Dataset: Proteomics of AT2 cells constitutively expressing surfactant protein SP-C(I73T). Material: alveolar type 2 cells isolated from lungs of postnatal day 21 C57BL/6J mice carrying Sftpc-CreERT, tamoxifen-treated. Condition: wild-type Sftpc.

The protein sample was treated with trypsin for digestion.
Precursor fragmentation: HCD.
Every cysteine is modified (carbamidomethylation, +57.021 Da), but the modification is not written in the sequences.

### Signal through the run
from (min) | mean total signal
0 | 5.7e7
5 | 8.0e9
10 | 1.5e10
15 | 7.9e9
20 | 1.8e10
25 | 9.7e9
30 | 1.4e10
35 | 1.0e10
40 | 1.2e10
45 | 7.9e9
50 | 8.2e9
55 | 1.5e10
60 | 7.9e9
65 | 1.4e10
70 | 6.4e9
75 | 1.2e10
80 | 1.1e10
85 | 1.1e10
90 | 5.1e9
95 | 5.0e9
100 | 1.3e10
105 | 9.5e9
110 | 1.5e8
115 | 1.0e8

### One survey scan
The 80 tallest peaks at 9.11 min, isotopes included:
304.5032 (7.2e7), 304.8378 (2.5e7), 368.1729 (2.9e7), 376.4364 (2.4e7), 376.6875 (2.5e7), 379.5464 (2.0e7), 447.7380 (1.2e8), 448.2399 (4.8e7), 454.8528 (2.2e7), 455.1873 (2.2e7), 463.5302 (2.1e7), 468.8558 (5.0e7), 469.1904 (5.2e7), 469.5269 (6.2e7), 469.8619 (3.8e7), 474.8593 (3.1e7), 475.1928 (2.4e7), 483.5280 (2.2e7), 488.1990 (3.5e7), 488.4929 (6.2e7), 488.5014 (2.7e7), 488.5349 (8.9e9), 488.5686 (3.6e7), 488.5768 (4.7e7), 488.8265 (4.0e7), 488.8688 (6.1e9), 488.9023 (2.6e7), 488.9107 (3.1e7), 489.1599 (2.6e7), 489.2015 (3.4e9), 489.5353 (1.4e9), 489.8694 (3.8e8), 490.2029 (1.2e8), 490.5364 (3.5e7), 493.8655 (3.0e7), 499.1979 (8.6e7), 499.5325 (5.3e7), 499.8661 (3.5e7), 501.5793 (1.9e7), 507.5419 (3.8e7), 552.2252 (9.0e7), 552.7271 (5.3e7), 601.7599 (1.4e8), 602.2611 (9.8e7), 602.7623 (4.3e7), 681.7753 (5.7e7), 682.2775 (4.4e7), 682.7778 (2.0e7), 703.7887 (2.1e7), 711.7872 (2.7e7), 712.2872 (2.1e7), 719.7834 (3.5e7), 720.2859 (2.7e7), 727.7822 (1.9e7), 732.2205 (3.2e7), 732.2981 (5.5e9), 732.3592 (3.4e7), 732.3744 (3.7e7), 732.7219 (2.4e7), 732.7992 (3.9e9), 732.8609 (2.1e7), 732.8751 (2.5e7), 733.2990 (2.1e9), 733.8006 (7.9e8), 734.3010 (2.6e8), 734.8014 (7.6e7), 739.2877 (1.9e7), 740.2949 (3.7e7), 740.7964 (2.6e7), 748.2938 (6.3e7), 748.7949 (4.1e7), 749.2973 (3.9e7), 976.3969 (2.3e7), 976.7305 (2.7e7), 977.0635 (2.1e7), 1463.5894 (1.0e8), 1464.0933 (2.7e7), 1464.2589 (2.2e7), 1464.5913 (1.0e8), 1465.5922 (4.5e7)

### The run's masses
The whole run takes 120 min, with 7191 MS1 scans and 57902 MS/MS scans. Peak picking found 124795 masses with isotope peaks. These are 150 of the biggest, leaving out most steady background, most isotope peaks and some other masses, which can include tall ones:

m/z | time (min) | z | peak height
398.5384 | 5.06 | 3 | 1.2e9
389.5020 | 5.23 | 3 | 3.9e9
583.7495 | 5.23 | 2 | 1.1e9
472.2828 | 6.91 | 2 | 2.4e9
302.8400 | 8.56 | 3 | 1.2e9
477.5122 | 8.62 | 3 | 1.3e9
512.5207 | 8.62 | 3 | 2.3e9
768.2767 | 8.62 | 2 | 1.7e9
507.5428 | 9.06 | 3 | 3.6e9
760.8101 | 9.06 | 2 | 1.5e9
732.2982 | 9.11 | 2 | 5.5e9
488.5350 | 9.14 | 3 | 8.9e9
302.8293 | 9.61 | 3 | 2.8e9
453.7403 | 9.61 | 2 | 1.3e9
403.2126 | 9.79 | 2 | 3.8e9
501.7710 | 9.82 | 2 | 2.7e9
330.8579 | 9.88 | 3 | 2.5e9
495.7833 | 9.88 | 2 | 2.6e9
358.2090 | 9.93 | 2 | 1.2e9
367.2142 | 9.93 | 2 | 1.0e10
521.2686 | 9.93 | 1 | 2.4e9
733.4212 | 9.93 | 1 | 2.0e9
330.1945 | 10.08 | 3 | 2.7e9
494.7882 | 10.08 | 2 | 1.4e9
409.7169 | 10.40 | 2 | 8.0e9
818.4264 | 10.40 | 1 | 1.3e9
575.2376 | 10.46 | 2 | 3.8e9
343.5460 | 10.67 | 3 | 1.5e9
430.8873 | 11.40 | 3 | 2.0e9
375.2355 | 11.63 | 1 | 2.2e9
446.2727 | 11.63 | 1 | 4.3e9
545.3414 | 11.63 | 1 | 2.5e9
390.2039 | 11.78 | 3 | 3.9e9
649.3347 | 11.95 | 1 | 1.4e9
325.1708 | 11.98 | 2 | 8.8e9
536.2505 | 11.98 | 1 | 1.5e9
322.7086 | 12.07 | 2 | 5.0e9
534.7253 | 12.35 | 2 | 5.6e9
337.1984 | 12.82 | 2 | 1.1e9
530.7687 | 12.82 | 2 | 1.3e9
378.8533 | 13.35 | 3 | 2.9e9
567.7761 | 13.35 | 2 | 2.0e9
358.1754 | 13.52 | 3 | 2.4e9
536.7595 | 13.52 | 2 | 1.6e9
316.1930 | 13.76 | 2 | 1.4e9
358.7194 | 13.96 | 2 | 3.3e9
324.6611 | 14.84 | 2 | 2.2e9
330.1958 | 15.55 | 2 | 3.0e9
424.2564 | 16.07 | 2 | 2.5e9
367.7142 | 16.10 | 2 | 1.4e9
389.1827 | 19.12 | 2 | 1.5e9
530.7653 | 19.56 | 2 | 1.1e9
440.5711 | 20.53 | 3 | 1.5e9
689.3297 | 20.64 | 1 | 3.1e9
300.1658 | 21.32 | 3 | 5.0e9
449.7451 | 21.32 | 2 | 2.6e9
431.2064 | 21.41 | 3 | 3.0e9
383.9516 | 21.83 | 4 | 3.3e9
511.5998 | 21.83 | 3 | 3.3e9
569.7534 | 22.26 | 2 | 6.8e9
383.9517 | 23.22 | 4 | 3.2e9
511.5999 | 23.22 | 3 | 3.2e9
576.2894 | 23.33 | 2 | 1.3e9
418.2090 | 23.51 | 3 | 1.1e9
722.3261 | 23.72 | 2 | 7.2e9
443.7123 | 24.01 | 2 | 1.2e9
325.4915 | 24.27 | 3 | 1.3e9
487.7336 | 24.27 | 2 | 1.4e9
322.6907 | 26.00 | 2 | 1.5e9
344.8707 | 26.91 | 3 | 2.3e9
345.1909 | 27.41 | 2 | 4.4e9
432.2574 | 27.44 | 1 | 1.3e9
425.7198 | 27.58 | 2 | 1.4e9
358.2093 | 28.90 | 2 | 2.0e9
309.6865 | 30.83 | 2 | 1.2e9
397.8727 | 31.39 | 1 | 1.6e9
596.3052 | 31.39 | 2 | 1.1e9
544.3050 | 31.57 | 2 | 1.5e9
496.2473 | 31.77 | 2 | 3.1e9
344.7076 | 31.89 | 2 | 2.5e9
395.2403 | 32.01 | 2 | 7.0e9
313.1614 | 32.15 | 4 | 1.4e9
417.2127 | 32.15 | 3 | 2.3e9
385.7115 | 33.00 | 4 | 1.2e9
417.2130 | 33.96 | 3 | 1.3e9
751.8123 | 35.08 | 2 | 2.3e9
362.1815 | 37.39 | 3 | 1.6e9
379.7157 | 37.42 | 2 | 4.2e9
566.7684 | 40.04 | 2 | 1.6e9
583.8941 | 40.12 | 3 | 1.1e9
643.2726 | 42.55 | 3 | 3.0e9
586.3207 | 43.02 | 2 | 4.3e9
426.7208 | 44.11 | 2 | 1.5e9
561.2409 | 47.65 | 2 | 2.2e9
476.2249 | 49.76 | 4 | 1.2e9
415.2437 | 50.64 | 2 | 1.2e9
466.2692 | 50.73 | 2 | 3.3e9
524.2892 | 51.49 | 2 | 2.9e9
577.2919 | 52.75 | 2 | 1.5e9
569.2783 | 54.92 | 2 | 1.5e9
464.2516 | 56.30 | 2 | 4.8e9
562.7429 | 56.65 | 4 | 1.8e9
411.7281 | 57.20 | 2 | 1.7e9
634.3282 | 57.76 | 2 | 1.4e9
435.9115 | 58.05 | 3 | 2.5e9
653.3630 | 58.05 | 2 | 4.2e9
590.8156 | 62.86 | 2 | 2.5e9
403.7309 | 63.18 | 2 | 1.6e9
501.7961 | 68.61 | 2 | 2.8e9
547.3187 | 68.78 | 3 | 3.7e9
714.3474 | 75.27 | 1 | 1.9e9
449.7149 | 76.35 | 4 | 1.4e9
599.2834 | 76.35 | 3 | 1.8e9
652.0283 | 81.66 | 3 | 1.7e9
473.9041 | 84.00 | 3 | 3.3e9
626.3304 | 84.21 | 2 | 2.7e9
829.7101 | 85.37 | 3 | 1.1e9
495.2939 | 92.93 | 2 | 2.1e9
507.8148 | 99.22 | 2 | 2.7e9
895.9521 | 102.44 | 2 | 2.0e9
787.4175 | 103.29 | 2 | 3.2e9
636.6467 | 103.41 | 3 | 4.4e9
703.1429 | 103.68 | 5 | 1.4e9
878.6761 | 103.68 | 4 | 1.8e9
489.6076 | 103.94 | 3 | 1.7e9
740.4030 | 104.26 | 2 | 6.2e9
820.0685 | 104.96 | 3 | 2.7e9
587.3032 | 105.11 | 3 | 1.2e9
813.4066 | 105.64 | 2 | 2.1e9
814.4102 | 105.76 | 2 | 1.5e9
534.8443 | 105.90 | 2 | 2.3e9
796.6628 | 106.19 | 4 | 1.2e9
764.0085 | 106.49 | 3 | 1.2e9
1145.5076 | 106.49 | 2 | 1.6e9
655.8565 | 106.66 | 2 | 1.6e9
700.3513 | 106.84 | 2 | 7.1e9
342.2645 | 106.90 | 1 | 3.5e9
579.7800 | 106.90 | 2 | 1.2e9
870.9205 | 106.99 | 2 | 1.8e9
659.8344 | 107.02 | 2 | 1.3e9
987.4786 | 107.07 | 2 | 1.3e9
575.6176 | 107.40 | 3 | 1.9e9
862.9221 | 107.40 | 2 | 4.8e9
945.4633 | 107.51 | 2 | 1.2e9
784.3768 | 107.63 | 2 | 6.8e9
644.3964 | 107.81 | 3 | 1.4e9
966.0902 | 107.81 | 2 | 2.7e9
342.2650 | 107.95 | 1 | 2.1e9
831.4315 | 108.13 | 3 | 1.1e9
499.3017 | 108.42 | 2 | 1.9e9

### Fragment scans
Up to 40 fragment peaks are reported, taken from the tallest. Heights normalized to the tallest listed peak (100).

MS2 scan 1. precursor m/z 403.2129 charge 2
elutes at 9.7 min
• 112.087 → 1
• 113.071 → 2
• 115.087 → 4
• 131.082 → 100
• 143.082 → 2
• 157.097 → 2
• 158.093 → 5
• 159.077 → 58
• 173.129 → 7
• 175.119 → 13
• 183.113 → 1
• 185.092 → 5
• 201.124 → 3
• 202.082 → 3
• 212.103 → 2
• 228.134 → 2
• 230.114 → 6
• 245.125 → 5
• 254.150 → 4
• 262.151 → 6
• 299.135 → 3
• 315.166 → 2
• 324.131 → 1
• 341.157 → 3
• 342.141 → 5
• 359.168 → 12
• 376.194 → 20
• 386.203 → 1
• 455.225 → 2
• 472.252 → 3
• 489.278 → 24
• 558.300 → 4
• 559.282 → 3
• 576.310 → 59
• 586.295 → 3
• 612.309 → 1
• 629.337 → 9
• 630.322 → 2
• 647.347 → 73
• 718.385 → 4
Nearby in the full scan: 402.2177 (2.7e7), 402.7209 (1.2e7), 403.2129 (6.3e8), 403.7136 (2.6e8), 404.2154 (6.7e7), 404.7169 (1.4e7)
Best hit: SAASLNSR
Certainty: 99%
From: Serine protease 1 (PRSS1, P00760, Bos taurus), a common contaminant
Peaks accounted for:
• 112.087 → 1 <imm R-NH3>
• 113.071 → 2 <unknown>
• 115.087 → 4 <AA-CO internal>
• 131.082 → 100 <a2>
• 143.082 → 2 <AA internal>
• 157.097 → 2 <unknown>
• 158.093 → 5 <y1-NH3>
• 159.077 → 58 <b2>
• 173.129 → 7 <SL-CO internal>
• 175.119 → 13 <y1>
• 183.113 → 1 <SL-H2O internal>
• 185.092 → 5 <unknown>
• 201.124 → 3 <SL internal>
• 202.082 → 3 <NS internal>
• 212.103 → 2 <b3-H2O>
• 228.134 → 2 <LN internal>
• 230.114 → 6 <b3>
• 245.125 → 5 <y2-NH3>
• 254.150 → 4 <unknown>
• 262.151 → 6 <y2>
• 299.135 → 3 <b4-H2O>
• 315.166 → 2 <SLN internal>
• 324.131 → 1 <unknown>
• 341.157 → 3 <unknown>
• 342.141 → 5 <unknown>
• 359.168 → 12 <y3-NH3>
• 376.194 → 20 <y3>
• 386.203 → 1 <ASLN internal>
• 455.225 → 2 <unknown>
• 472.252 → 3 <y4-NH3>
• 489.278 → 24 <y4>
• 558.300 → 4 <y5-H2O>
• 559.282 → 3 <y5-NH3>
• 576.310 → 59 <y5>
• 586.295 → 3 <unknown>
• 612.309 → 1 <unknown>
• 629.337 → 9 <y6-H2O>
• 630.322 → 2 <y6-NH3>
• 647.347 → 73 <y6>
• 718.385 → 4 <y7>

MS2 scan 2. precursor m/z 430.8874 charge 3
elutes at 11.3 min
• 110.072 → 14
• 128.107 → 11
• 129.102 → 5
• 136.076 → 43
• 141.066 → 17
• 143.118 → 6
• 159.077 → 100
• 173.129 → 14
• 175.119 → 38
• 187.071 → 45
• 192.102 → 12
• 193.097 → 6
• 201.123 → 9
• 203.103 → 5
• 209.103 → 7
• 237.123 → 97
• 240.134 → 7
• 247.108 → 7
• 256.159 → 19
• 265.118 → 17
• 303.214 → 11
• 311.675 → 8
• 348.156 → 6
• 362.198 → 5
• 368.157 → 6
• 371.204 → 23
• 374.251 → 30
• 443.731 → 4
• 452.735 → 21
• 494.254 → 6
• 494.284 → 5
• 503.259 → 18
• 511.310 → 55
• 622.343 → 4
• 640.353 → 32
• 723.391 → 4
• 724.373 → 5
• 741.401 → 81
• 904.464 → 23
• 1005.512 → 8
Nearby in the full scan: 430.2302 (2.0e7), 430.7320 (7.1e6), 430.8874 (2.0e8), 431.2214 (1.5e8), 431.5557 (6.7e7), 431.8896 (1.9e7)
Best hit: DAVTYTEHAKR
Certainty: 99%
From: Histone H4 (H4c1, P62806)
Peaks accounted for:
• 110.072 → 14 <imm H>
• 128.107 → 11 <unknown>
• 129.102 → 5 <unknown>
• 136.076 → 43 <imm Y>
• 141.066 → 17 <unknown>
• 143.118 → 6 <unknown>
• 159.077 → 100 <a2>
• 173.129 → 14 <VT-CO internal>
• 175.119 → 38 <y1>
• 187.071 → 45 <b2>
• 192.102 → 12 <unknown>
• 193.097 → 6 <unknown>
• 201.123 → 9 <VT internal>
• 203.103 → 5 <unknown>
• 209.103 → 7 <HA internal>
• 237.123 → 97 <TY-CO internal>
• 240.134 → 7 <unknown>
• 247.108 → 7 <TY-H2O internal>
• 256.159 → 19 <y4++>
• 265.118 → 17 <TY internal>
• 303.214 → 11 <y2>
• 311.675 → 8 <y5-H2O++>
• 348.156 → 6 <unknown>
• 362.198 → 5 <y6-H2O++>
• 368.157 → 6 <TEH internal>
• 371.204 → 23 <y6++>
• 374.251 → 30 <y3>
• 443.731 → 4 <y7-H2O++>
• 452.735 → 21 <y7++>
• 494.254 → 6 <y8-H2O++>
• 494.284 → 5 <y4-NH3>
• 503.259 → 18 <y8++>
• 511.310 → 55 <y4>
• 622.343 → 4 <y5-H2O>
• 640.353 → 32 <y5>
• 723.391 → 4 <y6-H2O>
• 724.373 → 5 <y6-NH3>
• 741.401 → 81 <y6>
• 904.464 → 23 <y7>
• 1005.512 → 8 <y8>

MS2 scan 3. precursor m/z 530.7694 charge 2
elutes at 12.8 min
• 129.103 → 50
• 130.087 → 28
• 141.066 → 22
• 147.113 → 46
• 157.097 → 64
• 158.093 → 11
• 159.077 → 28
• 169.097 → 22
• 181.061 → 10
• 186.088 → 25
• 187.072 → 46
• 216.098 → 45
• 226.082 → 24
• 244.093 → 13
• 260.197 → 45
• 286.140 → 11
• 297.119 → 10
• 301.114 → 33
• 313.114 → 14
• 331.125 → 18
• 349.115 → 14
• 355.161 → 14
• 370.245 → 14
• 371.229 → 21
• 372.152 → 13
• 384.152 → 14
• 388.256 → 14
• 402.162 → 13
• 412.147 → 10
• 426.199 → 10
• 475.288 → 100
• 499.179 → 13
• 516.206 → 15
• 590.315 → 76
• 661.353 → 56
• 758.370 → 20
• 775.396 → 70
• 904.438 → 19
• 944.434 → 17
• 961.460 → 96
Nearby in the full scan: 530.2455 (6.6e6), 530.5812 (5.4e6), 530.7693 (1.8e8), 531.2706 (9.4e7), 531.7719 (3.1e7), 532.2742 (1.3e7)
Best hit: VGENADSQIK
Certainty: 99%
From: Histone H1.0 (H1-0, P10922)
Peaks accounted for:
• 129.103 → 50 <a2>
• 130.087 → 28 <y1-NH3>
• 141.066 → 22 <unknown>
• 147.113 → 46 <y1>
• 157.097 → 64 <b2>
• 158.093 → 11 <NA-CO internal>
• 159.077 → 28 <GE-CO internal>
• 169.097 → 22 <unknown>
• 181.061 → 10 <unknown>
• 186.088 → 25 <NA internal>
• 187.072 → 46 <GE internal>
• 216.098 → 45 <SQ internal>
• 226.082 → 24 <EN-H2O internal>
• 244.093 → 13 <EN internal>
• 260.197 → 45 <y2>
• 286.140 → 11 <b3>
• 297.119 → 10 <unknown>
• 301.114 → 33 <GEN internal>
• 313.114 → 14 <DSQ-H2O internal>
• 331.125 → 18 <DSQ internal>
• 349.115 → 14 <unknown>
• 355.161 → 14 <unknown>
• 370.245 → 14 <y3-H2O>
• 371.229 → 21 <y3-NH3>
• 372.152 → 13 <GENA internal>
• 384.152 → 14 <unknown>
• 388.256 → 14 <y3>
• 402.162 → 13 <ADSQ internal>
• 412.147 → 10 <unknown>
• 426.199 → 10 <unknown>
• 475.288 → 100 <y4>
• 499.179 → 13 <unknown>
• 516.206 → 15 <unknown>
• 590.315 → 76 <y5>
• 661.353 → 56 <y6>
• 758.370 → 20 <y7-NH3>
• 775.396 → 70 <y7>
• 904.438 → 19 <y8>
• 944.434 → 17 <y9-NH3>
• 961.460 → 96 <y9>

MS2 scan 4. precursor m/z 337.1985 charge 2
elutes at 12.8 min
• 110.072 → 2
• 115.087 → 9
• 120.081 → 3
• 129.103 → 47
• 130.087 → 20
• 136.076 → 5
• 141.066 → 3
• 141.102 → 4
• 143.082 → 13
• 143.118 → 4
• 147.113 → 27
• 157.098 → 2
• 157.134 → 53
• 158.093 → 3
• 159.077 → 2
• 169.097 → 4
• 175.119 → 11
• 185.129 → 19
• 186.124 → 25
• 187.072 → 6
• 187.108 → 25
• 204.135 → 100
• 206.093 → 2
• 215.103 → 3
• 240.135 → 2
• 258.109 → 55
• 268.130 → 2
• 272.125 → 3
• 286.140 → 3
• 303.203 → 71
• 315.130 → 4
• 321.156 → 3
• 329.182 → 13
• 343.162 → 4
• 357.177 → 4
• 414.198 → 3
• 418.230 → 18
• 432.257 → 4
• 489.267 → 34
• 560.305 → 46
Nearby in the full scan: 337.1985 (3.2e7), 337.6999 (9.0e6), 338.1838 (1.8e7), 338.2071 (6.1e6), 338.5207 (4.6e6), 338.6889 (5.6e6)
Best hit: LAADVGK
Certainty: 99%
From: ADP/ATP translocase 2 (Slc25a5, P51881) (or a close relative)
Peaks accounted for:
• 110.072 → 2 <unknown>
• 115.087 → 9 <AA-CO internal>
• 120.081 → 3 <unknown>
• 129.103 → 47 <y1-H2O>
• 130.087 → 20 <y1-NH3>
• 136.076 → 5 <unknown>
• 141.066 → 3 <unknown>
• 141.102 → 4 <unknown>
• 143.082 → 13 <AA internal>
• 143.118 → 4 <unknown>
• 147.113 → 27 <y1>
• 157.098 → 2 <VG internal>
• 157.134 → 53 <a2>
• 158.093 → 3 <unknown>
• 159.077 → 2 <AD-CO internal>
• 169.097 → 4 <unknown>
• 175.119 → 11 <unknown>
• 185.129 → 19 <b2>
• 186.124 → 25 <y2-H2O>
• 187.072 → 6 <AD internal>
• 187.108 → 25 <y2-NH3>
• 204.135 → 100 <y2>
• 206.093 → 2 <unknown>
• 215.103 → 3 <DV internal>
• 240.135 → 2 <unknown>
• 258.109 → 55 <AAD internal>
• 268.130 → 2 <unknown>
• 272.125 → 3 <DVG internal>
• 286.140 → 3 <ADV internal>
• 303.203 → 71 <y3>
• 315.130 → 4 <unknown>
• 321.156 → 3 <unknown>
• 329.182 → 13 <unknown>
• 343.162 → 4 <ADVG internal>
• 357.177 → 4 <AADV internal>
• 414.198 → 3 <unknown>
• 418.230 → 18 <y4>
• 432.257 → 4 <unknown>
• 489.267 → 34 <y5>
• 560.305 → 46 <y6>

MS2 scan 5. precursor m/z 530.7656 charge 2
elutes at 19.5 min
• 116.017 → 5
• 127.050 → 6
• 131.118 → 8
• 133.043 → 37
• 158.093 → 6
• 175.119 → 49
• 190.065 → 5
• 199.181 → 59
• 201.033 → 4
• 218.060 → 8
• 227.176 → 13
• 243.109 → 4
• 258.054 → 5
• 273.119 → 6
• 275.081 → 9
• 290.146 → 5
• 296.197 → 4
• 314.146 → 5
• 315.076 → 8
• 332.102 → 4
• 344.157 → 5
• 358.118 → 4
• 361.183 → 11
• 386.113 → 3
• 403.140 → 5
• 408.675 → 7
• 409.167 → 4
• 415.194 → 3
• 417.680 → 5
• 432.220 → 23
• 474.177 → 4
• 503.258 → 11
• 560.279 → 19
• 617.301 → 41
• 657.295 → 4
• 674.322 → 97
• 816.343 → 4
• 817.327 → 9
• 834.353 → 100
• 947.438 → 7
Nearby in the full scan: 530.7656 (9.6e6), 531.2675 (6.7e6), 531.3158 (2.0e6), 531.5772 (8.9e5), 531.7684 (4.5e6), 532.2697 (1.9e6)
Best hit: LLCGGGAAADR
Certainty: 99%
From: Aldehyde dehydrogenase, mitochondrial (Aldh2, P47738)
Peaks accounted for:
• 116.017 → 5 <unknown>
• 127.050 → 6 <unknown>
• 131.118 → 8 <unknown>
• 133.043 → 37 <imm C(cam)>
• 158.093 → 6 <y1-NH3>
• 175.119 → 49 <y1>
• 190.065 → 5 <CG-CO internal>
• 199.181 → 59 <a2>
• 201.033 → 4 <unknown>
• 218.060 → 8 <CG internal>
• 227.176 → 13 <b2>
• 243.109 → 4 <GGGA internal>
• 258.054 → 5 <unknown>
• 273.119 → 6 <y2-NH3>
• 275.081 → 9 <CGG internal>
• 290.146 → 5 <y2>
• 296.197 → 4 <unknown>
• 314.146 → 5 <unknown>
• 315.076 → 8 <unknown>
• 332.102 → 4 <CGGG internal>
• 344.157 → 5 <y3-NH3>
• 358.118 → 4 <unknown>
• 361.183 → 11 <y3>
• 386.113 → 3 <unknown>
• 403.140 → 5 <unknown>
• 408.675 → 7 <y9-H2O++>
• 409.167 → 4 <y9-NH3++>
• 415.194 → 3 <y4-NH3>
• 417.680 → 5 <y9++>
• 432.220 → 23 <y4>
• 474.177 → 4 <unknown>
• 503.258 → 11 <y5>
• 560.279 → 19 <y6>
• 617.301 → 41 <y7>
• 657.295 → 4 <y8-NH3>
• 674.322 → 97 <y8>
• 816.343 → 4 <y9-H2O>
• 817.327 → 9 <y9-NH3>
• 834.353 → 100 <y9>
• 947.438 → 7 <y10>

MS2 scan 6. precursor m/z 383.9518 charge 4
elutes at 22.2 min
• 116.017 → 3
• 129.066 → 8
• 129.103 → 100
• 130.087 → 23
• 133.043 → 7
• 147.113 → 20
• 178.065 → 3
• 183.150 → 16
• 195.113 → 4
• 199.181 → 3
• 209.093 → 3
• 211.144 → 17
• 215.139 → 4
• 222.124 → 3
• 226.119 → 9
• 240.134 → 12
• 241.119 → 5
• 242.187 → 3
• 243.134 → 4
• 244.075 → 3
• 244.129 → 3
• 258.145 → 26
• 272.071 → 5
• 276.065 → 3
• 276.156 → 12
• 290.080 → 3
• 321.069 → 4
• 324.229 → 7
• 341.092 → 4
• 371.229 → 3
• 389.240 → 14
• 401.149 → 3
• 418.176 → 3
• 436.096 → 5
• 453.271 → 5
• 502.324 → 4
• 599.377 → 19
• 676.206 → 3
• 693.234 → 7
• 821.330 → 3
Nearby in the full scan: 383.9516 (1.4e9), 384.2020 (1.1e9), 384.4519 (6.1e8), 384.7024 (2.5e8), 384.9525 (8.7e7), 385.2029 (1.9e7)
Best hit: LKECCDKPLLEK
Certainty: 99%
From: Albumin (ALB, P02769, Bos taurus), a common contaminant
Peaks accounted for:
• 116.017 → 3 <unknown>
• 129.066 → 8 <unknown>
• 129.103 → 100 <y1-H2O>
• 130.087 → 23 <y1-NH3>
• 133.043 → 7 <imm C(cam)>
• 147.113 → 20 <y1>
• 178.065 → 3 <unknown>
• 183.150 → 16 <unknown>
• 195.113 → 4 <unknown>
• 199.181 → 3 <unknown>
• 209.093 → 3 <unknown>
• 211.144 → 17 <unknown>
• 215.139 → 4 <unknown>
• 222.124 → 3 <unknown>
• 226.119 → 9 <unknown>
• 240.134 → 12 <unknown>
• 241.119 → 5 <unknown>
• 242.187 → 3 <b2>
• 243.134 → 4 <unknown>
• 244.075 → 3 <unknown>
• 244.129 → 3 <unknown>
• 258.145 → 26 <y2-H2O>
• 272.071 → 5 <unknown>
• 276.065 → 3 <unknown>
• 276.156 → 12 <y2>
• 290.080 → 3 <unknown>
• 321.069 → 4 <unknown>
• 324.229 → 7 <PLL internal>
• 341.092 → 4 <unknown>
• 371.229 → 3 <b3>
• 389.240 → 14 <y3>
• 401.149 → 3 <unknown>
• 418.176 → 3 <KEC internal>
• 436.096 → 5 <CCD internal>
• 453.271 → 5 <PLLE internal>
• 502.324 → 4 <y4>
• 599.377 → 19 <y5>
• 676.206 → 3 <unknown>
• 693.234 → 7 <unknown>
• 821.330 → 3 <unknown>

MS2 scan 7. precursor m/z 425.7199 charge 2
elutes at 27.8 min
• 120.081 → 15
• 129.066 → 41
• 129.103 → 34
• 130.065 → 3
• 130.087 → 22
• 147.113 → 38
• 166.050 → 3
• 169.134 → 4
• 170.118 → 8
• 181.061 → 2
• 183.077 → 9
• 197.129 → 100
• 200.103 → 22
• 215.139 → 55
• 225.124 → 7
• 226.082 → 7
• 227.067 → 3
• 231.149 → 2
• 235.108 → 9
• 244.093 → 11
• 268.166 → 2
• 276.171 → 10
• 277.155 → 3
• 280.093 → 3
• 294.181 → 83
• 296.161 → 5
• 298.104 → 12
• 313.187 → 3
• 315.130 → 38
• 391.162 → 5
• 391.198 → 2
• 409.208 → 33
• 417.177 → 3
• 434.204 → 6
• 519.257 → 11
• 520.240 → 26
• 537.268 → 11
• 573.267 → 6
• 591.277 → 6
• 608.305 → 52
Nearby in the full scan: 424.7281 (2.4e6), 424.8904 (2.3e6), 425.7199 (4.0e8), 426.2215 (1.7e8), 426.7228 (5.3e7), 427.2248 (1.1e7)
Best hit: EIAQDFK
Certainty: 99%
From: Histone H3.1 (H3c1, P68433) (or a close relative)
Peaks accounted for:
• 120.081 → 15 <imm F>
• 129.066 → 41 <unknown>
• 129.103 → 34 <y1-H2O>
• 130.065 → 3 <unknown>
• 130.087 → 22 <y1-NH3>
• 147.113 → 38 <y1>
• 166.050 → 3 <unknown>
• 169.134 → 4 <unknown>
• 170.118 → 8 <unknown>
• 181.061 → 2 <unknown>
• 183.077 → 9 <unknown>
• 197.129 → 100 <unknown>
• 200.103 → 22 <AQ internal>
• 215.139 → 55 <a2>
• 225.124 → 7 <b2-H2O>
• 226.082 → 7 <unknown>
• 227.067 → 3 <unknown>
• 231.149 → 2 <unknown>
• 235.108 → 9 <unknown>
• 244.093 → 11 <QD internal>
• 268.166 → 2 <unknown>
• 276.171 → 10 <y2-H2O>
• 277.155 → 3 <y2-NH3>
• 280.093 → 3 <unknown>
• 294.181 → 83 <y2>
• 296.161 → 5 <b3-H2O>
• 298.104 → 12 <unknown>
• 313.187 → 3 <IAQ internal>
• 315.130 → 38 <AQD internal>
• 391.162 → 5 <QDF internal>
• 391.198 → 2 <y3-H2O>
• 409.208 → 33 <y3>
• 417.177 → 3 <unknown>
• 434.204 → 6 <unknown>
• 519.257 → 11 <y4-H2O>
• 520.240 → 26 <y4-NH3>
• 537.268 → 11 <y4>
• 573.267 → 6 <unknown>
• 591.277 → 6 <y5-NH3>
• 608.305 → 52 <y5>

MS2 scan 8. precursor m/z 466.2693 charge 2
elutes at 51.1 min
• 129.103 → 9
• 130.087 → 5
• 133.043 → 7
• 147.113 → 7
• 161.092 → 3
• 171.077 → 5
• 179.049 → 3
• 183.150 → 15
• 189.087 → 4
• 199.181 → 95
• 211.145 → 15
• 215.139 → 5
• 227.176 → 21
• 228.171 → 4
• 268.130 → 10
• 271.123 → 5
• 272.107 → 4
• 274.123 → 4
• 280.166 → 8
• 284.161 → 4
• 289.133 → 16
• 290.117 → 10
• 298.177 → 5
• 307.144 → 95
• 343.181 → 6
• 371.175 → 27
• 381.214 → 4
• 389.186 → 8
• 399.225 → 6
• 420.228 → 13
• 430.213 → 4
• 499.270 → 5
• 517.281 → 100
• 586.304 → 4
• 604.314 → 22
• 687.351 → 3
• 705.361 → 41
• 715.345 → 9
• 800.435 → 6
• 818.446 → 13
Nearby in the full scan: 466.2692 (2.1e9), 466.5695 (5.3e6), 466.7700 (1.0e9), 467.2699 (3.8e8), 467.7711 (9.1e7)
Best hit: ILTSPLCK
Certainty: 99%
From: Uteroglobin (Scgb1a1, Q06318)
Peaks accounted for:
• 129.103 → 9 <y1-H2O>
• 130.087 → 5 <y1-NH3>
• 133.043 → 7 <imm C(cam)>
• 147.113 → 7 <y1>
• 161.092 → 3 <TS-CO internal>
• 171.077 → 5 <TS-H2O internal>
• 179.049 → 3 <unknown>
• 183.150 → 15 <PL-CO internal>
• 189.087 → 4 <TS internal>
• 199.181 → 95 <a2>
• 211.145 → 15 <PL internal>
• 215.139 → 5 <LT internal>
• 227.176 → 21 <b2>
• 228.171 → 4 <unknown>
• 268.130 → 10 <unknown>
• 271.123 → 5 <unknown>
• 272.107 → 4 <unknown>
• 274.123 → 4 <LC internal>
• 280.166 → 8 <SPL-H2O internal>
• 284.161 → 4 <unknown>
• 289.133 → 16 <y2-H2O>
• 290.117 → 10 <y2-NH3>
• 298.177 → 5 <SPL internal>
• 307.144 → 95 <y2>
• 343.181 → 6 <unknown>
• 371.175 → 27 <PLC internal>
• 381.214 → 4 <unknown>
• 389.186 → 8 <unknown>
• 399.225 → 6 <LTSP internal>
• 420.228 → 13 <y3>
• 430.213 → 4 <unknown>
• 499.270 → 5 <y4-H2O>
• 517.281 → 100 <y4>
• 586.304 → 4 <y5-H2O>
• 604.314 → 22 <y5>
• 687.351 → 3 <y6-H2O>
• 705.361 → 41 <y6>
• 715.345 → 9 <unknown>
• 800.435 → 6 <y7-H2O>
• 818.446 → 13 <y7>

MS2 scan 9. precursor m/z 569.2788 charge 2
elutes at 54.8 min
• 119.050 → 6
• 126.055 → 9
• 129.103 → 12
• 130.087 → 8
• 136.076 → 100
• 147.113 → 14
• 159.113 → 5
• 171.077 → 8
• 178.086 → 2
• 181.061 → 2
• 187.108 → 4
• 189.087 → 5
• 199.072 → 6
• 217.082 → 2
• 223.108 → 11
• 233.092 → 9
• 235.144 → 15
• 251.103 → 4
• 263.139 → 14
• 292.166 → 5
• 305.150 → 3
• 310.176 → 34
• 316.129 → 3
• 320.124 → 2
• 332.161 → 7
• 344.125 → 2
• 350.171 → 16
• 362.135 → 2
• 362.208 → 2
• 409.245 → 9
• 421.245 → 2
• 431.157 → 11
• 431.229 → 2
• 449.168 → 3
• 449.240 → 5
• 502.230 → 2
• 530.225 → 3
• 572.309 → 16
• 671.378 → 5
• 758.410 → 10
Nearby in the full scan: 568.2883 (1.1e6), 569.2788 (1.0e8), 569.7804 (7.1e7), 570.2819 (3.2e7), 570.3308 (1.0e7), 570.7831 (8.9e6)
Best hit: ESYSVYVYK
Certainty: 99%
From: Histone H2B type 1-C/E/G (H2bc4, Q6ZWY9) (or a close relative)
Peaks accounted for:
• 119.050 → 6 <unknown>
• 126.055 → 9 <unknown>
• 129.103 → 12 <y1-H2O>
• 130.087 → 8 <y1-NH3>
• 136.076 → 100 <imm Y>
• 147.113 → 14 <y1>
• 159.113 → 5 <SV-CO internal>
• 171.077 → 8 <unknown>
• 178.086 → 2 <unknown>
• 181.061 → 2 <unknown>
• 187.108 → 4 <SV internal>
• 189.087 → 5 <a2>
• 199.072 → 6 <b2-H2O>
• 217.082 → 2 <b2>
• 223.108 → 11 <SY-CO internal>
• 233.092 → 9 <SY-H2O internal>
• 235.144 → 15 <VY-CO internal>
• 251.103 → 4 <SY internal>
• 263.139 → 14 <VY internal>
• 292.166 → 5 <y2-H2O>
• 305.150 → 3 <unknown>
• 310.176 → 34 <y2>
• 316.129 → 3 <unknown>
• 320.124 → 2 <unknown>
• 332.161 → 7 <YSV-H2O internal>
• 344.125 → 2 <unknown>
• 350.171 → 16 <YSV internal>
• 362.135 → 2 <b3-H2O>
• 362.208 → 2 <VYV internal>
• 409.245 → 9 <y3>
• 421.245 → 2 <unknown>
• 431.157 → 11 <unknown>
• 431.229 → 2 <unknown>
• 449.168 → 3 <b4-H2O>
• 449.240 → 5 <SVYV internal>
• 502.230 → 2 <unknown>
• 530.225 → 3 <unknown>
• 572.309 → 16 <y4>
• 671.378 → 5 <y5>
• 758.410 → 10 <y6>

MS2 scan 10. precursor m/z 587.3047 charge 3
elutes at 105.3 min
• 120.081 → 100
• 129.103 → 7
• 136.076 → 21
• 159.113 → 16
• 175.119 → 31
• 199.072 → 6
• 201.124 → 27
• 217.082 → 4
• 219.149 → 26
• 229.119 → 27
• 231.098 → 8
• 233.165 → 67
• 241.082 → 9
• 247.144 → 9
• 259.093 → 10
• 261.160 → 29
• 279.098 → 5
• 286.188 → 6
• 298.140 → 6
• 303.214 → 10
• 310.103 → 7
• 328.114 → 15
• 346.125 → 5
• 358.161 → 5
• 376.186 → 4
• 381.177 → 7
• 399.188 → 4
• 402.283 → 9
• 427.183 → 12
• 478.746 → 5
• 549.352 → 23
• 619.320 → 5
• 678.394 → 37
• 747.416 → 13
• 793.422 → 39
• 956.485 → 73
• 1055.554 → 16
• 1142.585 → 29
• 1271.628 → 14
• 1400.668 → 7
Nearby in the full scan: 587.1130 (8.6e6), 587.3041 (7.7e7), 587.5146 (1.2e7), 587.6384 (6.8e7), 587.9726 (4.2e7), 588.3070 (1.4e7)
Best hit: IFVEESVYDEFVKR
Certainty: 99%
From: Aldehyde dehydrogenase 1A1 (Aldh1a1, P24549)
Peaks accounted for:
• 120.081 → 100 <imm F>
• 129.103 → 7 <unknown>
• 136.076 → 21 <imm Y>
• 159.113 → 16 <unknown>
• 175.119 → 31 <y1>
• 199.072 → 6 <ES-H2O internal>
• 201.124 → 27 <VE-CO internal>
• 217.082 → 4 <ES internal>
• 219.149 → 26 <FV-CO internal>
• 229.119 → 27 <VE internal>
• 231.098 → 8 <EE-CO internal>
• 233.165 → 67 <a2>
• 241.082 → 9 <EE-H2O internal>
• 247.144 → 9 <FV internal>
• 259.093 → 10 <EE internal>
• 261.160 → 29 <b2>
• 279.098 → 5 <YD internal>
• 286.188 → 6 <y2-NH3>
• 298.140 → 6 <unknown>
• 303.214 → 10 <y2>
• 310.103 → 7 <unknown>
• 328.114 → 15 <EES-H2O internal>
• 346.125 → 5 <EES internal>
• 358.161 → 5 <VEE internal>
• 376.186 → 4 <FVE internal>
• 381.177 → 7 <unknown>
• 399.188 → 4 <unknown>
• 402.283 → 9 <y3>
• 427.183 → 12 <unknown>
• 478.746 → 5 <y7++>
• 549.352 → 23 <y4>
• 619.320 → 5 <unknown>
• 678.394 → 37 <y5>
• 747.416 → 13 <unknown>
• 793.422 → 39 <y6>
• 956.485 → 73 <y7>
• 1055.554 → 16 <y8>
• 1142.585 → 29 <y9>
• 1271.628 → 14 <y10>
• 1400.668 → 7 <y11>

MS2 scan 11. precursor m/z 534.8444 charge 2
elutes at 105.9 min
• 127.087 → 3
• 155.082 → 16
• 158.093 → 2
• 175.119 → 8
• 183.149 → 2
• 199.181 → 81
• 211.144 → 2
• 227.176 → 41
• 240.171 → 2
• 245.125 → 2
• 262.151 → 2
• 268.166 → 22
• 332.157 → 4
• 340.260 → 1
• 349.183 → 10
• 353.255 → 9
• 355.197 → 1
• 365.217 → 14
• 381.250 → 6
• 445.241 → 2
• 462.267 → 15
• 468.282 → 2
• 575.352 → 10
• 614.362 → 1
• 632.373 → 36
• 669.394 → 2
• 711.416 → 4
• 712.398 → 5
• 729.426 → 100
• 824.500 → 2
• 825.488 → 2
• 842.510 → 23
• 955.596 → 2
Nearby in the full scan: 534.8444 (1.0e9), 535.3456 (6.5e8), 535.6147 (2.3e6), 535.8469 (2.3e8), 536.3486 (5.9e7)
Best hit: LILPGLISSR
Certainty: 99%
From: Methanethiol oxidase (Selenbp1, P17563) (or a close relative)
Peaks accounted for:
• 127.087 → 3 <PG-CO internal>
• 155.082 → 16 <PG internal>
• 158.093 → 2 <y1-NH3>
• 175.119 → 8 <y1>
• 183.149 → 2 <LP-CO internal>
• 199.181 → 81 <a2>
• 211.144 → 2 <LP internal>
• 227.176 → 41 <b2>
• 240.171 → 2 <unknown>
• 245.125 → 2 <y2-NH3>
• 262.151 → 2 <y2>
• 268.166 → 22 <LPG internal>
• 332.157 → 4 <y3-NH3>
• 340.260 → 1 <b3>
• 349.183 → 10 <y3>
• 353.255 → 9 <unknown>
• 355.197 → 1 <unknown>
• 365.217 → 14 <y7++>
• 381.250 → 6 <ILPG internal>
• 445.241 → 2 <y4-NH3>
• 462.267 → 15 <y4>
• 468.282 → 2 <PGLIS internal>
• 575.352 → 10 <y5>
• 614.362 → 1 <y6-H2O>
• 632.373 → 36 <y6>
• 669.394 → 2 <unknown>
• 711.416 → 4 <y7-H2O>
• 712.398 → 5 <y7-NH3>
• 729.426 → 100 <y7>
• 824.500 → 2 <y8-H2O>
• 825.488 → 2 <y8-NH3>
• 842.510 → 23 <y8>
• 955.596 → 2 <y9>

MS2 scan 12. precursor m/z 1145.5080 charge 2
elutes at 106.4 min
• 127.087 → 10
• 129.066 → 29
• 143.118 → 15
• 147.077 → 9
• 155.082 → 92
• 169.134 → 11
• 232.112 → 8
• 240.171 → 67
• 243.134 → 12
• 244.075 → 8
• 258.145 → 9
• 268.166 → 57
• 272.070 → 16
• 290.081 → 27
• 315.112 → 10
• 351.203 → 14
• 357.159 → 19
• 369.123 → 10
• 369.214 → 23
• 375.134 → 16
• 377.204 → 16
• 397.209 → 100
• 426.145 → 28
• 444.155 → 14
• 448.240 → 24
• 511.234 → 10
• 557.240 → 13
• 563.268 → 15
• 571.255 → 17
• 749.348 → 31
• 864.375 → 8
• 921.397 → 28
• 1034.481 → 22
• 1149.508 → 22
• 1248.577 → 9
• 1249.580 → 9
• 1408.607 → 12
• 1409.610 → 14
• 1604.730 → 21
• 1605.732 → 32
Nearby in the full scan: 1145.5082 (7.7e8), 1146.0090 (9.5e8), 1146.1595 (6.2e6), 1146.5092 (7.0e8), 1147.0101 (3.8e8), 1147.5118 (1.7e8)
Best hit: ECPGIEPVCVDLGDWDATEK
Certainty: 99%
From: Carbonyl reductase [NADPH] 2 (Cbr2, P08074)
Peaks accounted for:
• 127.087 → 10 <unknown>
• 129.066 → 29 <unknown>
• 143.118 → 15 <unknown>
• 147.077 → 9 <unknown>
• 155.082 → 92 <unknown>
• 169.134 → 11 <unknown>
• 232.112 → 8 <unknown>
• 240.171 → 67 <unknown>
• 243.134 → 12 <unknown>
• 244.075 → 8 <unknown>
• 258.145 → 9 <y2-H2O>
• 268.166 → 57 <PGI internal>
• 272.070 → 16 <b2-H2O>
• 290.081 → 27 <b2>
• 315.112 → 10 <CPG internal>
• 351.203 → 14 <unknown>
• 357.159 → 19 <PVC internal>
• 369.123 → 10 <b3-H2O>
• 369.214 → 23 <unknown>
• 375.134 → 16 <CVD internal>
• 377.204 → 16 <y3>
• 397.209 → 100 <PGIE internal>
• 426.145 → 28 <b4-H2O>
• 444.155 → 14 <b4>
• 448.240 → 24 <y4>
• 511.234 → 10 <unknown>
• 557.240 → 13 <b5>
• 563.268 → 15 <y5>
• 571.255 → 17 <PVCVD internal>
• 749.348 → 31 <y6>
• 864.375 → 8 <y7>
• 921.397 → 28 <y8>
• 1034.481 → 22 <y9>
• 1149.508 → 22 <y10>
• 1248.577 → 9 <y11>
• 1249.580 → 9 <y11 M+1>
• 1408.607 → 12 <y12>
• 1409.610 → 14 <y12 M+1>
• 1604.730 → 21 <y14>
• 1605.732 → 32 <y14 M+1>

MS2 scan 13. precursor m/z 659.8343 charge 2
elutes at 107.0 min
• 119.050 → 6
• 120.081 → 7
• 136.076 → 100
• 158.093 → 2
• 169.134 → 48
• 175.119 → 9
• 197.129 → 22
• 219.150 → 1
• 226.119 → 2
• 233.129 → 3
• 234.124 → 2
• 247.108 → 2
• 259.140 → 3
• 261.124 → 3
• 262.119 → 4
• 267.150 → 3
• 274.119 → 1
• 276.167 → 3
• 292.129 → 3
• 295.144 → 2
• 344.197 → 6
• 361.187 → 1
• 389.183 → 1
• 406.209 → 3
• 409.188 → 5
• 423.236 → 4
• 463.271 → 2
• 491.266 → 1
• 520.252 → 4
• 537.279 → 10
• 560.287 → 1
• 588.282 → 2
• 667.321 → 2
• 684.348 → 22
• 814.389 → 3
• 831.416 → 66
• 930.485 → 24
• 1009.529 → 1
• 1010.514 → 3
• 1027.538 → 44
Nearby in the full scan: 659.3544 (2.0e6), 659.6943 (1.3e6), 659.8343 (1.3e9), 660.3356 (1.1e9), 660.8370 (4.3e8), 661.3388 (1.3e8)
Best hit: GAYPVFFNFTR
Certainty: 99%
From: Cytochrome P450 2F2 (Cyp2f2, P33267)
Peaks accounted for:
• 119.050 → 6 <unknown>
• 120.081 → 7 <imm F>
• 136.076 → 100 <imm Y>
• 158.093 → 2 <y1-NH3>
• 169.134 → 48 <PV-CO internal>
• 175.119 → 9 <y1>
• 197.129 → 22 <PV internal>
• 219.150 → 1 <unknown>
• 226.119 → 2 <unknown>
• 233.129 → 3 <YP-CO internal>
• 234.124 → 2 <FN-CO internal>
• 247.108 → 2 <unknown>
• 259.140 → 3 <y2-NH3>
• 261.124 → 3 <YP internal>
• 262.119 → 4 <FN internal>
• 267.150 → 3 <FF-CO internal>
• 274.119 → 1 <b3-H2O>
• 276.167 → 3 <y2>
• 292.129 → 3 <b3>
• 295.144 → 2 <FF internal>
• 344.197 → 6 <PVF internal>
• 361.187 → 1 <a4>
• 389.183 → 1 <b4>
• 406.209 → 3 <y3-NH3>
• 409.188 → 5 <FFN internal>
• 423.236 → 4 <y3>
• 463.271 → 2 <unknown>
• 491.266 → 1 <PVFF internal>
• 520.252 → 4 <y4-NH3>
• 537.279 → 10 <y4>
• 560.287 → 1 <unknown>
• 588.282 → 2 <unknown>
• 667.321 → 2 <y5-NH3>
• 684.348 → 22 <y5>
• 814.389 → 3 <y6-NH3>
• 831.416 → 66 <y6>
• 930.485 → 24 <y7>
• 1009.529 → 1 <y8-H2O>
• 1010.514 → 3 <y8-NH3>
• 1027.538 → 44 <y8>

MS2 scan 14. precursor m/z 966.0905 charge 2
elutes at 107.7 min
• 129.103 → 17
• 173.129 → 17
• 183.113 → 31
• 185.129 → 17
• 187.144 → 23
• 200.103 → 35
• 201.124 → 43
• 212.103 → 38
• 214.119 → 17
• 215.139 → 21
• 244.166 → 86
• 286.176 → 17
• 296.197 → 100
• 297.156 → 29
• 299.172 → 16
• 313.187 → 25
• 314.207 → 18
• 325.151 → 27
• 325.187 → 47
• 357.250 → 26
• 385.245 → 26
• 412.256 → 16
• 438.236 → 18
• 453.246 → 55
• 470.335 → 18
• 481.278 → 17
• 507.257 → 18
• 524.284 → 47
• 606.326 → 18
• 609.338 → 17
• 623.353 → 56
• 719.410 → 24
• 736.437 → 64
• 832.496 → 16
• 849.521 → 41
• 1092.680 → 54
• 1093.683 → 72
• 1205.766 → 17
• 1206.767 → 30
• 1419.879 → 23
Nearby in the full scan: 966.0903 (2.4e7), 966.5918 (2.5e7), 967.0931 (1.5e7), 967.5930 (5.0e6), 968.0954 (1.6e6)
Best hit: VTIAQGGVLPNIQAVLLPK
Certainty: 90%
From: Histone H2A type 1-B (H2ac4, C0HKE1) (or a close relative)
Peaks accounted for:
• 129.103 → 17 <y1-H2O>
• 173.129 → 17 <a2>
• 183.113 → 31 <b2-H2O>
• 185.129 → 17 <unknown>
• 187.144 → 23 <unknown>
• 200.103 → 35 <unknown>
• 201.124 → 43 <b2>
• 212.103 → 38 <unknown>
• 214.119 → 17 <GGV internal>
• 215.139 → 21 <unknown>
• 244.166 → 86 <y2>
• 286.176 → 17 <TIA internal>
• 296.197 → 100 <b3-H2O>
• 297.156 → 29 <unknown>
• 299.172 → 16 <QAV internal>
• 313.187 → 25 <IAQ internal>
• 314.207 → 18 <b3>
• 325.151 → 27 <unknown>
• 325.187 → 47 <LPN internal>
• 357.250 → 26 <y3>
• 385.245 → 26 <b4>
• 412.256 → 16 <IQAV internal>
• 438.236 → 18 <unknown>
• 453.246 → 55 <PNIQ internal>
• 470.335 → 18 <y4>
• 481.278 → 17 <unknown>
• 507.257 → 18 <unknown>
• 524.284 → 47 <PNIQA internal>
• 606.326 → 18 <unknown>
• 609.338 → 17 <b7-H2O>
• 623.353 → 56 <PNIQAV internal>
• 719.410 → 24 <unknown>
• 736.437 → 64 <unknown>
• 832.496 → 16 <unknown>
• 849.521 → 41 <unknown>
• 1092.680 → 54 <y10>
• 1093.683 → 72 <y10 M+1>
• 1205.766 → 17 <y11>
• 1206.767 → 30 <unknown>
• 1419.879 → 23 <unknown>

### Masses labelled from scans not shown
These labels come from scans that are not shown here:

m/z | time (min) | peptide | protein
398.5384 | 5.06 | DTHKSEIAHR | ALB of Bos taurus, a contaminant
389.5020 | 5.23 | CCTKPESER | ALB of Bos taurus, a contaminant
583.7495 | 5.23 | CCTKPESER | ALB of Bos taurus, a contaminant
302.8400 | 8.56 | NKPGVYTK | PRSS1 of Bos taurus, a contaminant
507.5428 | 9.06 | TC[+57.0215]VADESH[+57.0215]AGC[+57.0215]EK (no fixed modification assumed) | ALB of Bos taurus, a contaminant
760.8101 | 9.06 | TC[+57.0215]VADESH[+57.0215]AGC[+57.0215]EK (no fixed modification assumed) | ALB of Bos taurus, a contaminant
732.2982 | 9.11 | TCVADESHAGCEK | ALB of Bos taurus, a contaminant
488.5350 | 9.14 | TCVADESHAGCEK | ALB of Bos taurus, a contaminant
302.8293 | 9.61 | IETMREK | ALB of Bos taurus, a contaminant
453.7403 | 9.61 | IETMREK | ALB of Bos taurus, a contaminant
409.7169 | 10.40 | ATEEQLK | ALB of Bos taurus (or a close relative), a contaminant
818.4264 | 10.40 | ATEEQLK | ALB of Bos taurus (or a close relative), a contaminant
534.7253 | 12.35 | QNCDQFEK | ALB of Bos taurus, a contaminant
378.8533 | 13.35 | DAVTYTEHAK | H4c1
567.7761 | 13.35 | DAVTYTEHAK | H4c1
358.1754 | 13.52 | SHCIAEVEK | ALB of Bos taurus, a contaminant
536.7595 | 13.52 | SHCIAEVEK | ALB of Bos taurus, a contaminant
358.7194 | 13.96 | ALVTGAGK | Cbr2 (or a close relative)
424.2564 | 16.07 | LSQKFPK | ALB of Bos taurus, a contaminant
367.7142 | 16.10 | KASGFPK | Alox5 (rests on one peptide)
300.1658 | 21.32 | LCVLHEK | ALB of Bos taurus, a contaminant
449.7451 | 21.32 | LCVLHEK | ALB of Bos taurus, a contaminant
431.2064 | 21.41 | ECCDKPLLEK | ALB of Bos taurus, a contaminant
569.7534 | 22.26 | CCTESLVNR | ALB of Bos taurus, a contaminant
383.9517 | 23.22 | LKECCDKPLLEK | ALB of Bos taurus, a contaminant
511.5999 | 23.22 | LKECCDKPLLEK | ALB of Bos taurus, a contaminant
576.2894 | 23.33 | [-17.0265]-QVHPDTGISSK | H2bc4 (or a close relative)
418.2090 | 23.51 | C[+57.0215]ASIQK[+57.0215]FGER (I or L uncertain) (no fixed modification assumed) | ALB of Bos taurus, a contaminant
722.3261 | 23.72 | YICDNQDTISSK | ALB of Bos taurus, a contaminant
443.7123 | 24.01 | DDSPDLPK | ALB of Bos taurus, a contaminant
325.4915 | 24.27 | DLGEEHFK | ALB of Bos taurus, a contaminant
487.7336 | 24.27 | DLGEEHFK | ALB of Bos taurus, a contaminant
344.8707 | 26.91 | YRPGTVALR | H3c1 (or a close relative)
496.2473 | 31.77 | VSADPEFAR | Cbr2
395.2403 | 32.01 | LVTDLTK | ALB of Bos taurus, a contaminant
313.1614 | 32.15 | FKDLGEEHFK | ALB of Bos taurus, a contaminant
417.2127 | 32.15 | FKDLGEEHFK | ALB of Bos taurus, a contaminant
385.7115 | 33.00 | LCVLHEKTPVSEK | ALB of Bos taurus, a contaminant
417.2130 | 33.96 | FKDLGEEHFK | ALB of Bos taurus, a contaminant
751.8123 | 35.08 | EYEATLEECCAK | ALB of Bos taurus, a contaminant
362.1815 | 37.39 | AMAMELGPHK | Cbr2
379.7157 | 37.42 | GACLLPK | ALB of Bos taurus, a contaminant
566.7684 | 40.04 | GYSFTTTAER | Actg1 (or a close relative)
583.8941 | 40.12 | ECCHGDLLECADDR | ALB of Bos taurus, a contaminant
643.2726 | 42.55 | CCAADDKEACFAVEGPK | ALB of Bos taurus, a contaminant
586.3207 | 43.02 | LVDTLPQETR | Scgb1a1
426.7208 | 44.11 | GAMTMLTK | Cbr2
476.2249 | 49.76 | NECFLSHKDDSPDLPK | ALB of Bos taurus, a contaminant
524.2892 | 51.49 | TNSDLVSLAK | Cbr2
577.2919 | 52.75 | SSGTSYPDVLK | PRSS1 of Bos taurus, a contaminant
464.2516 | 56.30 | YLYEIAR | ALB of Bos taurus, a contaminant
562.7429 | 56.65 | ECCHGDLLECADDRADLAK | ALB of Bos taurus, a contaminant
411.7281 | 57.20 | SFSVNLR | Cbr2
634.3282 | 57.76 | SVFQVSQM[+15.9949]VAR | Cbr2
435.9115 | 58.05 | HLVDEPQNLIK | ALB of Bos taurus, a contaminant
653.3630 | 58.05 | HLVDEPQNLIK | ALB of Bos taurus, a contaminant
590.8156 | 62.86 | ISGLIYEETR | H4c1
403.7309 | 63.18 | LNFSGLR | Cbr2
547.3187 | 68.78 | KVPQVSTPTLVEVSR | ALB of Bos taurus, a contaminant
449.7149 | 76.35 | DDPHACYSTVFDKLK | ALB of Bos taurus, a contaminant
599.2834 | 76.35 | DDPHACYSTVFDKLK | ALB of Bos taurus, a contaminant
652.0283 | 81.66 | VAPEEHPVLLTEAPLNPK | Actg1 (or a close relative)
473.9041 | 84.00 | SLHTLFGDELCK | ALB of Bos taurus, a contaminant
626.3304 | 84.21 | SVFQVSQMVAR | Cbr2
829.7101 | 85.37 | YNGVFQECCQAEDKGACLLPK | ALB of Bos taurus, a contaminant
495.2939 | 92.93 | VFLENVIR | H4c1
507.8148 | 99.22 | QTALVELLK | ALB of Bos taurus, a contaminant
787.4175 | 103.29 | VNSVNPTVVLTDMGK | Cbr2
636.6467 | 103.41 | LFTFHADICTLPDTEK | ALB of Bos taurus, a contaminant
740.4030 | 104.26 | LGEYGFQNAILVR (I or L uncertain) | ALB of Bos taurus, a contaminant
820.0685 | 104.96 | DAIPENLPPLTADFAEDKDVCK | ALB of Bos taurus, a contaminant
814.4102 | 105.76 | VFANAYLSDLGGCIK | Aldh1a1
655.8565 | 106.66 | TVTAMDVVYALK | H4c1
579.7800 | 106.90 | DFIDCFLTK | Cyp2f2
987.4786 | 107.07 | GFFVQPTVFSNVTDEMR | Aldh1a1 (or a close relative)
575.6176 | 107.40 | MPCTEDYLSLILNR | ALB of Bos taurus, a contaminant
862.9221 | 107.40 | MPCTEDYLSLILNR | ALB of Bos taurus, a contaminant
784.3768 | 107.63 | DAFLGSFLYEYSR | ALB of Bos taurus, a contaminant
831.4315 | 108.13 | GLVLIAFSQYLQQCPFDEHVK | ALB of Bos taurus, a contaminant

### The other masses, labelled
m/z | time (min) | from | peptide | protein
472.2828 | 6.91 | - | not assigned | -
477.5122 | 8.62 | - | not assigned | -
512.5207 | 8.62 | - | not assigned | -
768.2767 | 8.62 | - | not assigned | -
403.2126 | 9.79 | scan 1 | SAASLNSR | PRSS1 of Bos taurus, a contaminant
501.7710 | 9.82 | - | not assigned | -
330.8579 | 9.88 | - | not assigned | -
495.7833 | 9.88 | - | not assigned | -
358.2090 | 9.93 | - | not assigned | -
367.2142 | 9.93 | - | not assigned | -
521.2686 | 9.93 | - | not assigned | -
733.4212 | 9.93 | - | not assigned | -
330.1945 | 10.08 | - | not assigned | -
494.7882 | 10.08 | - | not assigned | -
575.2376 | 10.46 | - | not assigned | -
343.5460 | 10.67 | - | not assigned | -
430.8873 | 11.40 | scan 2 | DAVTYTEHAKR | H4c1
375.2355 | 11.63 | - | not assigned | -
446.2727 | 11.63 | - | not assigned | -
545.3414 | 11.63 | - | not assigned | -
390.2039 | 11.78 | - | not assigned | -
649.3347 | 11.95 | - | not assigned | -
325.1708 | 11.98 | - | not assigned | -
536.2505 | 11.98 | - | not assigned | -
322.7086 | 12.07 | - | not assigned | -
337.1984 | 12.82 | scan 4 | LAADVGK | Slc25a5 (or a close relative)
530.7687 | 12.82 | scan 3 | VGENADSQIK | H1-0
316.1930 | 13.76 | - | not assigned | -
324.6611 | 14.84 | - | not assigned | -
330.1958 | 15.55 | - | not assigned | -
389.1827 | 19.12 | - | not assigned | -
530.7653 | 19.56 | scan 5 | LLCGGGAAADR | Aldh2
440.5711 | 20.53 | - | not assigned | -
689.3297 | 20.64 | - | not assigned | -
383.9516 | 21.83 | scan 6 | LKECCDKPLLEK | ALB of Bos taurus, a contaminant
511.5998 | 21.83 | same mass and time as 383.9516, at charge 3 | LKECCDKPLLEK | ALB of Bos taurus, a contaminant
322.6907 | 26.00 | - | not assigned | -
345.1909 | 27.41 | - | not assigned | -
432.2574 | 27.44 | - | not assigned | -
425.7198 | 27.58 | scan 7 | EIAQDFK | H3c1 (or a close relative)
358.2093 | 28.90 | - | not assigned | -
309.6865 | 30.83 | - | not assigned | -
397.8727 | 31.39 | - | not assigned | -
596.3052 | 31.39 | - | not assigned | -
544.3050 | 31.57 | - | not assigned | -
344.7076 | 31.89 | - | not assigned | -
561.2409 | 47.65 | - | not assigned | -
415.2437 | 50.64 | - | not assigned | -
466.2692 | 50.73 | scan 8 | ILTSPLCK | Scgb1a1
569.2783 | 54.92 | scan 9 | ESYSVYVYK | H2bc4 (or a close relative)
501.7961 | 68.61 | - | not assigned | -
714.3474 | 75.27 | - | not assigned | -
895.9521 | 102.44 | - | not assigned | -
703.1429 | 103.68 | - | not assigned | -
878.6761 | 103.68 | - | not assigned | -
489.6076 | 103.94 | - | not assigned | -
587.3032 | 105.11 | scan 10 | IFVEESVYDEFVKR | Aldh1a1
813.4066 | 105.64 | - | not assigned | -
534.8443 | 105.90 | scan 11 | LILPGLISSR | Selenbp1 (or a close relative)
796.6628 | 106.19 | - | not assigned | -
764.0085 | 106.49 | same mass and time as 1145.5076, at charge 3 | ECPGIEPVCVDLGDWDATEK | Cbr2
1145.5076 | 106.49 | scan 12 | ECPGIEPVCVDLGDWDATEK | Cbr2
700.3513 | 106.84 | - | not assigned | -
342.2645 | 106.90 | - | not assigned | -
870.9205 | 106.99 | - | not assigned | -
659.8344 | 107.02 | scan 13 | GAYPVFFNFTR | Cyp2f2
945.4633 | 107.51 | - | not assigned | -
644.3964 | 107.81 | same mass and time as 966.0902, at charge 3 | VTIAQGGVLPNIQAVLLPK | H2ac4 (or a close relative)
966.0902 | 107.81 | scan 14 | VTIAQGGVLPNIQAVLLPK | H2ac4 (or a close relative)
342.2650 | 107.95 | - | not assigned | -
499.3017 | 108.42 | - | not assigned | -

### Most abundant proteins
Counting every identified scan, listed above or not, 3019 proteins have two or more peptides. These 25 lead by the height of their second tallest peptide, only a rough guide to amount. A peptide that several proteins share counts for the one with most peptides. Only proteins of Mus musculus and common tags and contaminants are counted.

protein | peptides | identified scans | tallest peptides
Albumin (ALB, P02769, Bos taurus), a common contaminant | 252 | 1832 | 8.0e9 7.2e9 7.0e9
Uteroglobin (Scgb1a1, Q06318) | 8 | 27 | 4.3e9 3.3e9 7.3e8
Carbonyl reductase [NADPH] 2 (Cbr2, P08074) | 53 | 267 | 3.3e9 3.2e9 3.1e9
Histone H4 (H4c1, P62806) | 30 | 123 | 2.9e9 2.8e9 2.5e9
Histone H2B type 1-C/E/G (H2bc4, Q6ZWY9) (or a close relative) | 23 | 76 | 4.8e9 2.4e9 2.0e9
Histone H2A type 1-B (H2ac4, C0HKE1) (or a close relative) | 17 | 61 | 2.7e9 2.3e9 7.6e8
Histone H3.1 (H3c1, P68433) (or a close relative) | 14 | 52 | 2.4e9 2.3e9 2.1e9
Actin, cytoplasmic 2 (Actg1, P63260) | 60 | 148 | 2.3e9 2.1e9 1.9e9
Serine protease 1 (PRSS1, P00760, Bos taurus), a common contaminant | 19 | 60 | 3.8e9 1.5e9 1.4e9
Aldehyde dehydrogenase 1A1 (Aldh1a1, P24549) | 53 | 116 | 1.5e9 1.3e9 1.2e9
Cytochrome P450 2F2 (Cyp2f2, P33267) | 52 | 100 | 1.3e9 1.2e9 5.6e8
Histone H1.4 (H1-4, P43274) | 26 | 47 | 2.4e9 1.1e9 9.7e8
SEC14-like 3 (S. cerevisiae) (Sec14l3, Q5SQ27) | 40 | 78 | 1.0e9 1.0e9 9.5e8
Methanethiol oxidase (Selenbp1, P17563) | 45 | 99 | 2.3e9 9.9e8 6.2e8
Elongation factor 1-alpha 1 (Eef1a1, P10126) | 32 | 60 | 8.7e8 7.3e8 4.1e8
ADP/ATP translocase 2 (Slc25a5, P51881) | 27 | 45 | 1.1e9 6.8e8 6.2e8
Chitinase-like protein 4 (Chil4, Q91Z98) | 32 | 50 | 6.9e8 6.4e8 5.9e8
Histone H1.0 (H1-0, P10922) | 12 | 20 | 1.3e9 6.2e8 1.8e8
Aldehyde dehydrogenase, mitochondrial (Aldh2, P47738) | 39 | 63 | 1.1e9 6.0e8 4.3e8
Carboxylesterase 1D (Ces1d, Q8VCT4) | 37 | 61 | 6.5e8 5.9e8 5.6e8
Peroxiredoxin-6 (Prdx6, O08709) | 28 | 45 | 5.8e8 5.3e8 4.9e8
Peptidyl-prolyl cis-trans isomerase A (Ppia, P17742) | 14 | 33 | 1.3e9 5.3e8 3.4e8
Keratin, type II cytoskeletal 8 (Krt8, P11679) | 41 | 70 | 5.4e8 5.2e8 4.9e8
14-3-3 protein zeta/delta (Ywhaz, P63101) | 17 | 28 | 5.0e8 4.8e8 4.4e8
Histone H1.2 (H1-2, P15864) | 9 | 12 | 7.5e8 4.8e8 2.2e8